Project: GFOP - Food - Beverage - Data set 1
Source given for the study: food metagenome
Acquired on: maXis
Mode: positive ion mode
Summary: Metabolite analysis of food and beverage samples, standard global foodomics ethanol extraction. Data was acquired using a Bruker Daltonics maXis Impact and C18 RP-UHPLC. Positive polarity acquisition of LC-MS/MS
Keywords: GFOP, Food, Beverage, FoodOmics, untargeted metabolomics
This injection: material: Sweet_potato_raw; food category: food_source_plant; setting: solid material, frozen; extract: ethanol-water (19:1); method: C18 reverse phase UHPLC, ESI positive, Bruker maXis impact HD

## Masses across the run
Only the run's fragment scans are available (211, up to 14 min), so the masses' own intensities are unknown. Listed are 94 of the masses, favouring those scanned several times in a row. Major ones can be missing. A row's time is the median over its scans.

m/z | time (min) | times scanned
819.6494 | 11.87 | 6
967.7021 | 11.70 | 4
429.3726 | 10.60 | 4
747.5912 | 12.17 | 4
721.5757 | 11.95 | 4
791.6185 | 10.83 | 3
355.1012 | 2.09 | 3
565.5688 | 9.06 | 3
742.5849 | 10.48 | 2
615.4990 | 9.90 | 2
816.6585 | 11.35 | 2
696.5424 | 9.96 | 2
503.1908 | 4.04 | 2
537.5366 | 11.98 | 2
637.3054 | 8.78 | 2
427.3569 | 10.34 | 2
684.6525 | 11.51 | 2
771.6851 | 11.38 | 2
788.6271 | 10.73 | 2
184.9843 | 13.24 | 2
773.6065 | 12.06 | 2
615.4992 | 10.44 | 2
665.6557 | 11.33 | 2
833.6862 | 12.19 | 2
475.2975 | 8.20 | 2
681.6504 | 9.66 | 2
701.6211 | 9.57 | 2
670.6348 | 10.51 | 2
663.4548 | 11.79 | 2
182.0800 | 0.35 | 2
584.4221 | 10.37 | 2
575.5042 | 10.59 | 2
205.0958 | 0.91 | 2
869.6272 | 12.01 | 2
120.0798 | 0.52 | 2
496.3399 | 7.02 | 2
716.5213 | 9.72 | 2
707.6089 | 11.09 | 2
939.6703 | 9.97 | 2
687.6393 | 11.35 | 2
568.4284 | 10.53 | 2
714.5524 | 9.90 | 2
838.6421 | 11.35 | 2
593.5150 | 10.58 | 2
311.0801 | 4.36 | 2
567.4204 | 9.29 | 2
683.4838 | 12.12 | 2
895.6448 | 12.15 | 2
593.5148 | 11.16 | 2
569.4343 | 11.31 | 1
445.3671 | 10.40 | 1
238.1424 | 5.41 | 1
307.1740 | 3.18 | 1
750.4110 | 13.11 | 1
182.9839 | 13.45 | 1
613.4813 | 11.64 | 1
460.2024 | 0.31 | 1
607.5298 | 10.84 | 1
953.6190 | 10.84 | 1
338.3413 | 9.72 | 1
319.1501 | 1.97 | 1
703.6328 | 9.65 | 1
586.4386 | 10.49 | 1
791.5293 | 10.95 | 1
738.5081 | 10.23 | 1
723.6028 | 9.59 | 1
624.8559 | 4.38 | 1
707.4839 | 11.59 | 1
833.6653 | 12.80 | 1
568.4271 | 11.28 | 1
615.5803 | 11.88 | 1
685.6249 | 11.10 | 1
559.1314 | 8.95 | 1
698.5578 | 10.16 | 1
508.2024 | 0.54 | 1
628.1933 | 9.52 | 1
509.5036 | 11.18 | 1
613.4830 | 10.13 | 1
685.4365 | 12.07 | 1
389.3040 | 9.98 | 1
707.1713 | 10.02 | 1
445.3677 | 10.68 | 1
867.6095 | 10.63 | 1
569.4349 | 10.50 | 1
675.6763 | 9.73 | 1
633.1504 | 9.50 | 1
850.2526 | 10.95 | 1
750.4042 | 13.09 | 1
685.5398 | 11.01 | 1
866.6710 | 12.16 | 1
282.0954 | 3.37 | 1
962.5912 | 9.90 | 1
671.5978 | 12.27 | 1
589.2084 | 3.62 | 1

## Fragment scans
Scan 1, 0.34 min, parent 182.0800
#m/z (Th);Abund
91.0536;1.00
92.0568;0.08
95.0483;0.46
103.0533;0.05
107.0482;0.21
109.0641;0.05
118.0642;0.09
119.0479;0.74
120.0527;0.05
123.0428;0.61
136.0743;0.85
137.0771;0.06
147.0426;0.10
Tyrosine, C9H11NO3, [M+H]+, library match (level 2). SMILES NC(Cc1ccc(O)cc1)C(=O)O.
Peak assignments:
  m/z 91.0536 C7H7+ benzyl/tropylium
  m/z 95.0483 C6H7O+ loss of C3H5NO2
  m/z 103.0533 C8H7+ loss of CH5NO3
  m/z 107.0482 C7H7O+ hydroxybenzyl
  m/z 109.0641 C7H9O+ loss of C2H3NO2
  m/z 118.0642 C8H8N+ loss of CH2O2 + H2O
  m/z 119.0479 C8H7O+ loss of CH5NO2
  m/z 123.0428 C7H7O2+ loss of C2H5NO
  m/z 136.0743 C8H10NO+ tyrosine immonium
  m/z 147.0426 C9H7O2+ loss of H2O + NH3

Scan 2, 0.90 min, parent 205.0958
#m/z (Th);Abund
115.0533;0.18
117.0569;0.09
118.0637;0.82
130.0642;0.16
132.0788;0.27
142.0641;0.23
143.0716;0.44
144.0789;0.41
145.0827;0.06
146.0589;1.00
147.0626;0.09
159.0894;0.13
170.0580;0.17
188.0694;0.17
Level 2: Tryptophan | C11H12N2O2 | [M+H]+ | NC(Cc1c[nH]c2ccccc12)C(=O)O.
Peak assignments:
  m/z 115.0533 C9H7+ loss of C2H6N2O2
  m/z 118.0637 C8H8N+ loss of C3H5NO2
  m/z 130.0642 C9H8N+ indolylmethyl (quinolinium)
  m/z 132.0788 C9H10N+ loss of C2H3NO2
  m/z 142.0641 C10H8N+ loss of CH5NO2
  m/z 144.0789 C10H10N+ loss of CH3NO2
  m/z 146.0589 C9H8NO+ loss of C2H5NO
  m/z 159.0894 C10H11N2+ tryptophan immonium
  m/z 170.0580 C11H8NO+ loss of H2O + NH3
  m/z 188.0694 C11H10NO2+ loss of NH3

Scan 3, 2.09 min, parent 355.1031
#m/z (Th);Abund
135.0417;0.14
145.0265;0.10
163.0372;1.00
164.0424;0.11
Neutral formula C16H18O9 ([M+H]+); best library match Chlorogenic Acid, SMILES O=C(C=Cc1ccc(O)c(O)c1)OC1CC(O)(C(=O)O)CC(O)C1O. The spectrum does not separate it from Cryptochlorogenic acid (O=C(C=Cc1ccc(O)c(O)c1)OC1C(O)CC(O)(C(=O)O)CC1O). (Organic oxygen compounds > Organooxygen compounds).
Peak assignments:
  m/z 135.0417 C8H7O2+
  m/z 145.0265 C9H5O2+
  m/z 163.0372 C9H7O3+

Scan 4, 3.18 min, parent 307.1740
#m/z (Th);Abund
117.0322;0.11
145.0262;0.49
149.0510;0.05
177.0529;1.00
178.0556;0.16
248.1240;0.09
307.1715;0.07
Formula C15H22N4O3, ion [M+H]+. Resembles Feruloyl agmatine (c1(OC)cc(C=CC(=O)NCCCCN=C(N)N)ccc1O) but not peak for peak; possibly an isomer. Belongs to Cinnamic acids and derivatives.
Peak assignments:
  m/z 117.0322 C8H5O+
  m/z 145.0262 C9H5O2+
  m/z 177.0529 C10H9O3+
  m/z 307.1715 C15H23N4O3+ precursor

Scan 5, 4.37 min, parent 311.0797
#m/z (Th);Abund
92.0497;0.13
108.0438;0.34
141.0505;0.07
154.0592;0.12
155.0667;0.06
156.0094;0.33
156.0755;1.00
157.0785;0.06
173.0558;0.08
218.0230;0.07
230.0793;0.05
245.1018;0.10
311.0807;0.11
Likely Sulfadimethoxine, COc1cc(NS(=O)(=O)c2ccc(N)cc2)nc(OC)n1 (C12H14N4O4S, [M+H]+). Confidence 0.79. Likely class: Benzene and substituted derivatives.
Chance of each structure for C12H14N4O4S [M+H]+:
  Sulfadimethoxine, COc1cc(NS(=O)(=O)c2ccc(N)cc2)nc(OC)n1 0.79
  sulphamoprine, COc1cc(OC)nc(NS(=O)(=O)c2ccc(N)cc2)n1 0.09
  Sulfadoxine, COc1ncnc(NS(=O)(=O)c2ccc(N)cc2)c1OC 0.05
  not listed 0.07
Peak assignments:
  m/z 92.0497 C6H6N+
  m/z 108.0438 C6H6NO+
  m/z 154.0592 C6H8N3O2+
  m/z 156.0094 C6H6NO2S+
  m/z 156.0755 C6H10N3O2+
  m/z 173.0558 C6H9N2O4+
  m/z 245.1018 C12H13N4O2+ loss of H2O2S
  m/z 311.0807 C12H15N4O4S+ precursor

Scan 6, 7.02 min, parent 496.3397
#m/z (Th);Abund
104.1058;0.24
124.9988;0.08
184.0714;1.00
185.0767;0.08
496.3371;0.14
LPC 16:0, C24H50NO7P, [M+H]+; lysophosphatidylcholine by its class-specific fragments.
Peak assignments:
  m/z 104.1058 C5H14NO+
  m/z 124.9988 C2H6O4P+
  m/z 184.0714 C5H15NO4P+
  m/z 496.3371 C24H51NO7P+ precursor

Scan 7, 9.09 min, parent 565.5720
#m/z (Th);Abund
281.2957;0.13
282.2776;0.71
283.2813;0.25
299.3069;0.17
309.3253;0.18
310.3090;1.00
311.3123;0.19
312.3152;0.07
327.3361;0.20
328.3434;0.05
Tentatively N-[2-(hexadecanoylamino)ethyl]octadecanamide, CCCCCCCCCCCCCCCCCC(=O)NCCNC(=O)CCCCCCCCCCCCCCC or a related isomer (C36H72N2O2, [M+H]+). This scan alone may not settle the call. Confidence 0.69.
Peak assignments:
  m/z 281.2957 C18H37N2+
  m/z 282.2776 C18H36NO+
  m/z 309.3253 C20H41N2+
  m/z 310.3090 C20H40NO+
  m/z 327.3361 C20H43N2O+

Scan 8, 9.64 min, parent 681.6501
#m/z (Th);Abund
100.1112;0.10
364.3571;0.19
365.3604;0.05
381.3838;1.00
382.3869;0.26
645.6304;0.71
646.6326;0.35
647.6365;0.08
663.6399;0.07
Tentatively CCCCCCC(O)CCCCCCCCCCC(=O)NCCCCCCNC(=O)CCCCCCCCCCC(O)CCCCCC or a related isomer (C42H84N2O4, [M+H]+). Confidence 0.51.
Peak assignments:
  m/z 100.1112 C6H14N+
  m/z 364.3571 C24H46NO+
  m/z 381.3838 C24H49N2O+
  m/z 645.6304 C42H81N2O2+ loss of 2 H2O
  m/z 663.6399 C42H83N2O3+ loss of H2O

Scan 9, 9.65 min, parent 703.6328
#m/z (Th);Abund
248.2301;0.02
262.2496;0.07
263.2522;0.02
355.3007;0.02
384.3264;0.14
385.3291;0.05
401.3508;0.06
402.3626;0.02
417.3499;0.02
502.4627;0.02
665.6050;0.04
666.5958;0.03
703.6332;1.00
Comes out with scan 8, and the two masses fit one molecule, C42H84N2O4, as [M+H]+ there and [M+Na]+ here. Without that clue: Tentatively CCCCCCCCC=CCCCCCCCC(=O)OCC(CN1CCN(C)CC1)OC(=O)CCCCCCCC=CCCCCCCCC or a related isomer (C44H82N2O4, [M+H]+). This scan alone may not settle the call. Confidence 0.66.
Peak assignments:
  m/z 262.2496 C18H32N+
  m/z 384.3264 C26H42NO+
  m/z 401.3508 C26H45N2O+
  m/z 502.4627 C33H60NO2+
  m/z 665.6050 C41H81N2O4+ loss of C3H2
  m/z 703.6332 C44H83N2O4+ precursor

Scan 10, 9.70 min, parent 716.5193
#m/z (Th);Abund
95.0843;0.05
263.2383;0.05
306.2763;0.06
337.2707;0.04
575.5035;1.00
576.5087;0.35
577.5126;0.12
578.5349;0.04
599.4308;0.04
Lipid: PE 34:2 (C39H74NO8P, [M+H]+).
Peak assignments:
  m/z 95.0843 C7H11+
  m/z 306.2763 C20H36NO+
  m/z 337.2707 C21H37O3+
  m/z 575.5035 C37H67O4+

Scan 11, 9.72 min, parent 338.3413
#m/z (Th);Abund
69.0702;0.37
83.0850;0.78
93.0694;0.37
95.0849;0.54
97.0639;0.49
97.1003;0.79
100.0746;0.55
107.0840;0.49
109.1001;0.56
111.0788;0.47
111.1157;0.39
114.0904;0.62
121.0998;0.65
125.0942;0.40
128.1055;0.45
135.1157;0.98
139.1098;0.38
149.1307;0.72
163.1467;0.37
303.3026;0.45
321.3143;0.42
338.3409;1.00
C22H43NO, seen as [M+H]+: FA 22:1 amide. Belongs to fatty acid amide.
Peak assignments:
  m/z 69.0702 C5H9+
  m/z 83.0850 C6H11+
  m/z 93.0694 C7H9+
  m/z 95.0849 C7H11+
  m/z 97.0639 C6H9O+
  m/z 97.1003 C7H13+
  m/z 100.0746 C5H10NO+
  m/z 107.0840 C8H11+
  m/z 109.1001 C8H13+
  m/z 111.0788 C7H11O+
  m/z 111.1157 C8H15+
  m/z 114.0904 C6H12NO+
  m/z 121.0998 C9H13+
  m/z 125.0942 C8H13O+
  m/z 128.1055 C7H14NO+
  m/z 135.1157 C10H15+
  m/z 139.1098 C9H15O+
  m/z 149.1307 C11H17+
  m/z 163.1467 C12H19+
  m/z 303.3026 C22H39+ loss of H2O + NH3
  m/z 321.3143 C22H41O+ loss of NH3
  m/z 338.3409 C22H44NO+ precursor

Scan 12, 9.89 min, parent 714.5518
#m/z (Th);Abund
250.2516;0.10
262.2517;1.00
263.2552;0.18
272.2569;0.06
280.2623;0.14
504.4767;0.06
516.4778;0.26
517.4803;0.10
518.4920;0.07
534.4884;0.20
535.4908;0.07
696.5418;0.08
A weak lead: HexCer 34:2;O3, C40H75NO9, [M+H]+. Confidence 0.53.
Peak assignments:
  m/z 250.2516 C17H32N+
  m/z 262.2517 C18H32N+
  m/z 272.2569 C16H34NO2+
  m/z 280.2623 C18H34NO+
  m/z 504.4767 C33H62NO2+
  m/z 516.4778 C34H62NO2+
  m/z 518.4920 C34H64NO2+
  m/z 534.4884 C34H64NO3+
  m/z 696.5418 C40H74NO8+ loss of H2O

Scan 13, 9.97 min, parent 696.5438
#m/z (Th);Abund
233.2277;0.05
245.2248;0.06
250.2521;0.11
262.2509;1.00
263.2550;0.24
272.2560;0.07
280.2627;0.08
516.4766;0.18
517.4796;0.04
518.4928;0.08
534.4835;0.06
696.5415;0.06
Appears at about the same time as scan 12, and together they fit one molecule, C40H75NO9, as [M+H]+ there and [M+H-H2O]+ here. The ion is then C40H74NO8+.
Peak assignments:
  m/z 245.2248 C18H29+
  m/z 250.2521 C17H32N+
  m/z 262.2509 C18H32N+
  m/z 272.2560 C16H34NO2+
  m/z 280.2627 C18H34NO+
  m/z 516.4766 C34H62NO2+
  m/z 518.4928 C34H64NO2+
  m/z 534.4835 C34H64NO3+
  m/z 696.5415 C40H74NO8+ precursor

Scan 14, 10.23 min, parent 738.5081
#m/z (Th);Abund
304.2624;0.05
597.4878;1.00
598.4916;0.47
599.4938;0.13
PE 36:5, C41H72NO8P, [M+H]+; phosphatidylethanolamine by its class-specific fragments.
Peak assignments:
  m/z 304.2624 C20H34NO+
  m/z 597.4878 C39H65O4+

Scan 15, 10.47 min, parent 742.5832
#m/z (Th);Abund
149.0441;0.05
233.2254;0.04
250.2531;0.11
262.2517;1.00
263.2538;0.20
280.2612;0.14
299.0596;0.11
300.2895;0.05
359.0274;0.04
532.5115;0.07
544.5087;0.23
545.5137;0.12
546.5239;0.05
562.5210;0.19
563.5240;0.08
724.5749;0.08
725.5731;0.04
C42H80NO9+; most likely C42H79NO9 as [M+H]+. No structure assigned. Confidence 0.98. Likely class: Sphingolipids.
Peak assignments:
  m/z 149.0441 C5H9O5+
  m/z 233.2254 C17H29+
  m/z 250.2531 C17H32N+
  m/z 262.2517 C18H32N+
  m/z 280.2612 C18H34NO+
  m/z 300.2895 C18H38NO2+
  m/z 544.5087 C36H66NO2+
  m/z 545.5137 C33H69O5+
  m/z 546.5239 C36H68NO2+

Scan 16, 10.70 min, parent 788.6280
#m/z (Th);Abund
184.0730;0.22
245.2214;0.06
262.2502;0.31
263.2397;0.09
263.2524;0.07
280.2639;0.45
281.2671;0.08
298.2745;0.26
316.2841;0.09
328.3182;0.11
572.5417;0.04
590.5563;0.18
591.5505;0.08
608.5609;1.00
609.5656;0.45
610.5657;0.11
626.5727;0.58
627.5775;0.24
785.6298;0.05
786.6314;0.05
A weak lead: HexCer 38:1;O4, C44H85NO10, [M+H]+. Confidence 0.62.
Peak assignments:
  m/z 245.2214 C18H29+
  m/z 262.2502 C18H32N+
  m/z 280.2639 C18H34NO+
  m/z 298.2745 C18H36NO2+
  m/z 316.2841 C18H38NO3+
  m/z 328.3182 C20H42NO2+
  m/z 590.5563 C42H72N+
  m/z 608.5609 C38H74NO4+
  m/z 626.5727 C38H76NO5+

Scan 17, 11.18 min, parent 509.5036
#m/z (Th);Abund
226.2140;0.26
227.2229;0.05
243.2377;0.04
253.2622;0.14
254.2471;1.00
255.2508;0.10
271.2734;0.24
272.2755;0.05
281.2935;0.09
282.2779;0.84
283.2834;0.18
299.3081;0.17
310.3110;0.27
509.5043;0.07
Tentatively N-[2-(tetradecanoylamino)ethyl]hexadecanamide, CCCCCCCCCCCCCCCC(=O)NCCNC(=O)CCCCCCCCCCCCC or a related isomer (C32H64N2O2, [M+H]+). Confidence 0.50. Likely class: Fatty Acyls.
Peak assignments:
  m/z 226.2140 C14H28NO+
  m/z 253.2622 C16H33N2+
  m/z 254.2471 C16H32NO+
  m/z 271.2734 C16H35N2O+
  m/z 281.2935 C18H37N2+
  m/z 282.2779 C18H36NO+
  m/z 310.3110 C20H40NO+
  m/z 509.5043 C32H65N2O2+ precursor

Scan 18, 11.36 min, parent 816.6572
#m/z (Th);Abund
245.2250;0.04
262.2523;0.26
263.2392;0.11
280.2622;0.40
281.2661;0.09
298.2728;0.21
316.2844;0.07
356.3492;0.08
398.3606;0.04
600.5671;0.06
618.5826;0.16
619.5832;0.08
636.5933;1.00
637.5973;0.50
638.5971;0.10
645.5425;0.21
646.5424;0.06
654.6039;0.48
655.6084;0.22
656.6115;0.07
A weak lead: HexCer 40:1;O4, C46H89NO10, [M+H]+. This scan alone may not settle the call. Confidence 0.60.
Peak assignments:
  m/z 245.2250 C18H29+
  m/z 262.2523 C18H32N+
  m/z 280.2622 C18H34NO+
  m/z 298.2728 C18H36NO2+
  m/z 316.2844 C18H38NO3+
  m/z 356.3492 C22H46NO2+
  m/z 398.3606 C24H48NO3+
  m/z 618.5826 C40H76NO3+
  m/z 636.5933 C40H78NO4+
  m/z 654.6039 C40H80NO5+

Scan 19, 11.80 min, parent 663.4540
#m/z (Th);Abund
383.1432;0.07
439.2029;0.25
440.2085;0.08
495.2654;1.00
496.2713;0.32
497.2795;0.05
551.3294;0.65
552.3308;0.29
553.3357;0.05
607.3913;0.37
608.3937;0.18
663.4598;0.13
[M+H]+ of Tris(2,4-di-tert-butylphenyl)phosphate (C42H63O4P); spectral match. CC(C)(C)c1ccc(OP(=O)(Oc2ccc(C(C)(C)C)cc2C(C)(C)C)Oc2ccc(C(C)(C)C)cc2C(C)(C)C)c(C(C)(C)C)c1.
Peak assignments:
  m/z 439.2029 C26H32O4P+
  m/z 495.2654 C30H40O4P+
  m/z 551.3294 C34H48O4P+
  m/z 607.3913 C38H56O4P+ loss of C4H8

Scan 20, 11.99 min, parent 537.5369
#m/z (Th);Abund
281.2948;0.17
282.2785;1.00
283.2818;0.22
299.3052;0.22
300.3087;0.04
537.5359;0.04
Tentatively N-[2-(hexadecanoylamino)ethyl]hexadecanamide, CCCCCCCCCCCCCCCC(=O)NCCNC(=O)CCCCCCCCCCCCCCC or a related isomer (C34H68N2O2, [M+H]+). Confidence 0.68. Likely class: Fatty Acyls.
Peak assignments:
  m/z 281.2948 C18H37N2+
  m/z 282.2785 C18H36NO+
  m/z 299.3052 C18H39N2O+
  m/z 537.5359 C34H69N2O2+ precursor

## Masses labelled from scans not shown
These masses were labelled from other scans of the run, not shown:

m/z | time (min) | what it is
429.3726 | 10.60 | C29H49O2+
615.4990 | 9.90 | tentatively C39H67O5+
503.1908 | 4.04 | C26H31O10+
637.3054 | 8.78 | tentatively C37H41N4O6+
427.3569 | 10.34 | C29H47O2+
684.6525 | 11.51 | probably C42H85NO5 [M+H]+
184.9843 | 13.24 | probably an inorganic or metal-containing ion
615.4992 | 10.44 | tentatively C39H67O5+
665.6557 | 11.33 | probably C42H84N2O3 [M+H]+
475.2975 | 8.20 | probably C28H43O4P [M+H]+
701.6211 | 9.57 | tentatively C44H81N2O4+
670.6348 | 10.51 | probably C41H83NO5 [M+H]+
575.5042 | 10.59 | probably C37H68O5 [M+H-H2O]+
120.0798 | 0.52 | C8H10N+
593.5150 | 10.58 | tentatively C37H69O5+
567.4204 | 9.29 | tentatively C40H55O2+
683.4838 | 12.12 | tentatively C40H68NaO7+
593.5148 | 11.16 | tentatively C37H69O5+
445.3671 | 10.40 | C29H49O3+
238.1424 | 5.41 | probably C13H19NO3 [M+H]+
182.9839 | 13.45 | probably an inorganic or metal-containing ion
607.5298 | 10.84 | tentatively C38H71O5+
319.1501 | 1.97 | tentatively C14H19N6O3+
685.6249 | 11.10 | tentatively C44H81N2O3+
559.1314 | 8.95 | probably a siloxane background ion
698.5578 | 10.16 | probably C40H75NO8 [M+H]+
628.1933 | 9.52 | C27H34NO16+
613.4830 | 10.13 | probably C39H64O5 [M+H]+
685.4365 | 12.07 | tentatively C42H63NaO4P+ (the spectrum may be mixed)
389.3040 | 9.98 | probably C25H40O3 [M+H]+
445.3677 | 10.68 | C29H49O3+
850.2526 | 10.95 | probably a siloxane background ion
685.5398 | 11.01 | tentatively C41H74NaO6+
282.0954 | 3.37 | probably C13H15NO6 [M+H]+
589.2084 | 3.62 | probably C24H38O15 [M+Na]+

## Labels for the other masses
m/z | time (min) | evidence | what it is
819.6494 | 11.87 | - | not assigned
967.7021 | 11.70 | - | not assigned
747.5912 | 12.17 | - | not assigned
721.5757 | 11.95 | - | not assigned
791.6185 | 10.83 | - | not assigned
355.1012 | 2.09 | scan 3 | putatively Chlorogenic Acid or an isomer, C16H18O9 [M+H]+
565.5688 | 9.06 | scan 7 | tentatively N-[2-(hexadecanoylamino)ethyl]octadecanamide or an isomer, C36H72N2O2 [M+H]+, usually a lab contaminant
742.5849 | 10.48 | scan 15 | probably C42H79NO9 [M+H]+
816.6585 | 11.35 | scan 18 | tentatively HexCer 40:1;O4, C46H89NO10 [M+H]+
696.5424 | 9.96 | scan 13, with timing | probably [M+H-H2O]+ of the molecule that gives 714.5524 (tentatively HexCer 34:2;O3)
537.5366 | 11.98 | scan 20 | tentatively N-[2-(hexadecanoylamino)ethyl]hexadecanamide or an isomer, C34H68N2O2 [M+H]+, usually a lab contaminant
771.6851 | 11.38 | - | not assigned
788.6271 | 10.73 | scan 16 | tentatively HexCer 38:1;O4, C44H85NO10 [M+H]+
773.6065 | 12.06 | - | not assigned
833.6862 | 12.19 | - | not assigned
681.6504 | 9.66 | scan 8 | tentatively CCCCCCC(O)CCCCCCCCCCC(=O)NCCCCCCNC(=O)CCCCCCCCCCC(O)CCCCCC or an isomer, C42H84N2O4 [M+H]+, usually a lab contaminant
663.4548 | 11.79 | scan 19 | putatively Tris(2,4-di-tert-butylphenyl)phosphate, C42H63O4P [M+H]+, usually a lab contaminant
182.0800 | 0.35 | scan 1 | putatively Tyrosine, C9H11NO3 [M+H]+
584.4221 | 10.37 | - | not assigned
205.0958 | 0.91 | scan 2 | putatively Tryptophan, C11H12N2O2 [M+H]+
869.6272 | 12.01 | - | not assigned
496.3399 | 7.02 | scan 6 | LPC 16:0, C24H50NO7P [M+H]+
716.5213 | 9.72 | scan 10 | PE 34:2, C39H74NO8P [M+H]+
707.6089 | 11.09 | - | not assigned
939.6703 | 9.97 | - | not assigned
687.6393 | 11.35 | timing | probably [M+Na]+ of the molecule that gives 665.6557 (C42H84N2O3)
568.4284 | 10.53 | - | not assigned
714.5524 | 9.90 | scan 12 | tentatively HexCer 34:2;O3, C40H75NO9 [M+H]+
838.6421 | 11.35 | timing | probably [M+Na]+ of the molecule that gives 816.6585 (tentatively HexCer 40:1;O4)
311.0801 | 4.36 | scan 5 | likely Sulfadimethoxine, C12H14N4O4S [M+H]+, often an added standard
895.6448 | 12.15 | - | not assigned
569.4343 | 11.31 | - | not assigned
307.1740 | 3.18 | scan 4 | tentatively Feruloyl agmatine or an isomer, C15H22N4O3 [M+H]+
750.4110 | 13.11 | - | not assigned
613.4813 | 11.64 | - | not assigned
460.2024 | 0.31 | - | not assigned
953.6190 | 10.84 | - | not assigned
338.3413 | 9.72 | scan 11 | putatively FA 22:1 amide, C22H43NO [M+H]+, usually a lab contaminant
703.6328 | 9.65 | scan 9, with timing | tentatively CCCCCCCCC=CCCCCCCCC(=O)OCC(CN1CCN(C)CC1)OC(=O)CCCCCCCC=CCCCCCCCC or an isomer, C44H82N2O4 [M+H]+, though it may just be [M+Na]+ of the molecule that gives 681.6504 (C42H84N2O4), usually a lab contaminant
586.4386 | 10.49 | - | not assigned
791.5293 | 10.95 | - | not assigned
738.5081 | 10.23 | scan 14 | PE 36:5, C41H72NO8P [M+H]+
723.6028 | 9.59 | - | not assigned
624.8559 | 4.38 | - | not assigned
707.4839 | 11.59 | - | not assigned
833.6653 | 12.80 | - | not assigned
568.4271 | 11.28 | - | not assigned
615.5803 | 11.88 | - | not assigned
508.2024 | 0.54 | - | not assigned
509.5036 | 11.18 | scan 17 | tentatively N-[2-(tetradecanoylamino)ethyl]hexadecanamide or an isomer, C32H64N2O2 [M+H]+, usually a lab contaminant
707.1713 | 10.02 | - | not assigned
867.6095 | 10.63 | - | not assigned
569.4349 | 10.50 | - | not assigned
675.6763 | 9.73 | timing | probably [2M+H]+ of the molecule that gives 338.3413 (putatively FA 22:1 amide), usually a lab contaminant
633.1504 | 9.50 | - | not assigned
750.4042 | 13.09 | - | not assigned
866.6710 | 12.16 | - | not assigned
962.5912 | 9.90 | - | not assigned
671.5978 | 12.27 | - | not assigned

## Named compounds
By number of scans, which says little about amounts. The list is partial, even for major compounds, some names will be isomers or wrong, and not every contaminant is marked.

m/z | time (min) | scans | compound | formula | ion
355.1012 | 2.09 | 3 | putatively Chlorogenic Acid or an isomer | C16H18O9 | [M+H]+
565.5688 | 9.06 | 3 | tentatively N-[2-(hexadecanoylamino)ethyl]octadecanamide or an isomer, usually a lab contaminant | C36H72N2O2 | [M+H]+
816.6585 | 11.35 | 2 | tentatively HexCer 40:1;O4 | C46H89NO10 | [M+H]+
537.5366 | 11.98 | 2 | tentatively N-[2-(hexadecanoylamino)ethyl]hexadecanamide or an isomer, usually a lab contaminant | C34H68N2O2 | [M+H]+
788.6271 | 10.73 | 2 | tentatively HexCer 38:1;O4 | C44H85NO10 | [M+H]+
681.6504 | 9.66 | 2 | tentatively CCCCCCC(O)CCCCCCCCCCC(=O)NCCCCCCNC(=O)CCCCCCCCCCC(O)CCCCCC or an isomer, usually a lab contaminant | C42H84N2O4 | [M+H]+
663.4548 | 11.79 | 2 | putatively Tris(2,4-di-tert-butylphenyl)phosphate, usually a lab contaminant | C42H63O4P | [M+H]+
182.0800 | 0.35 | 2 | putatively Tyrosine | C9H11NO3 | [M+H]+
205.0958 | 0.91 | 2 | putatively Tryptophan | C11H12N2O2 | [M+H]+
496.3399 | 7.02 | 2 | LPC 16:0 | C24H50NO7P | [M+H]+
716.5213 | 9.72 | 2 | PE 34:2 | C39H74NO8P | [M+H]+
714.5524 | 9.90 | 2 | tentatively HexCer 34:2;O3 | C40H75NO9 | [M+H]+
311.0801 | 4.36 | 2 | likely Sulfadimethoxine, often an added standard | C12H14N4O4S | [M+H]+
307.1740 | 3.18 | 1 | tentatively Feruloyl agmatine or an isomer | C15H22N4O3 | [M+H]+
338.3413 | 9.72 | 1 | putatively FA 22:1 amide, usually a lab contaminant | C22H43NO | [M+H]+
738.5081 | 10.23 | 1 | PE 36:5 | C41H72NO8P | [M+H]+
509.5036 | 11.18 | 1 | tentatively N-[2-(tetradecanoylamino)ethyl]hexadecanamide or an isomer, usually a lab contaminant | C32H64N2O2 | [M+H]+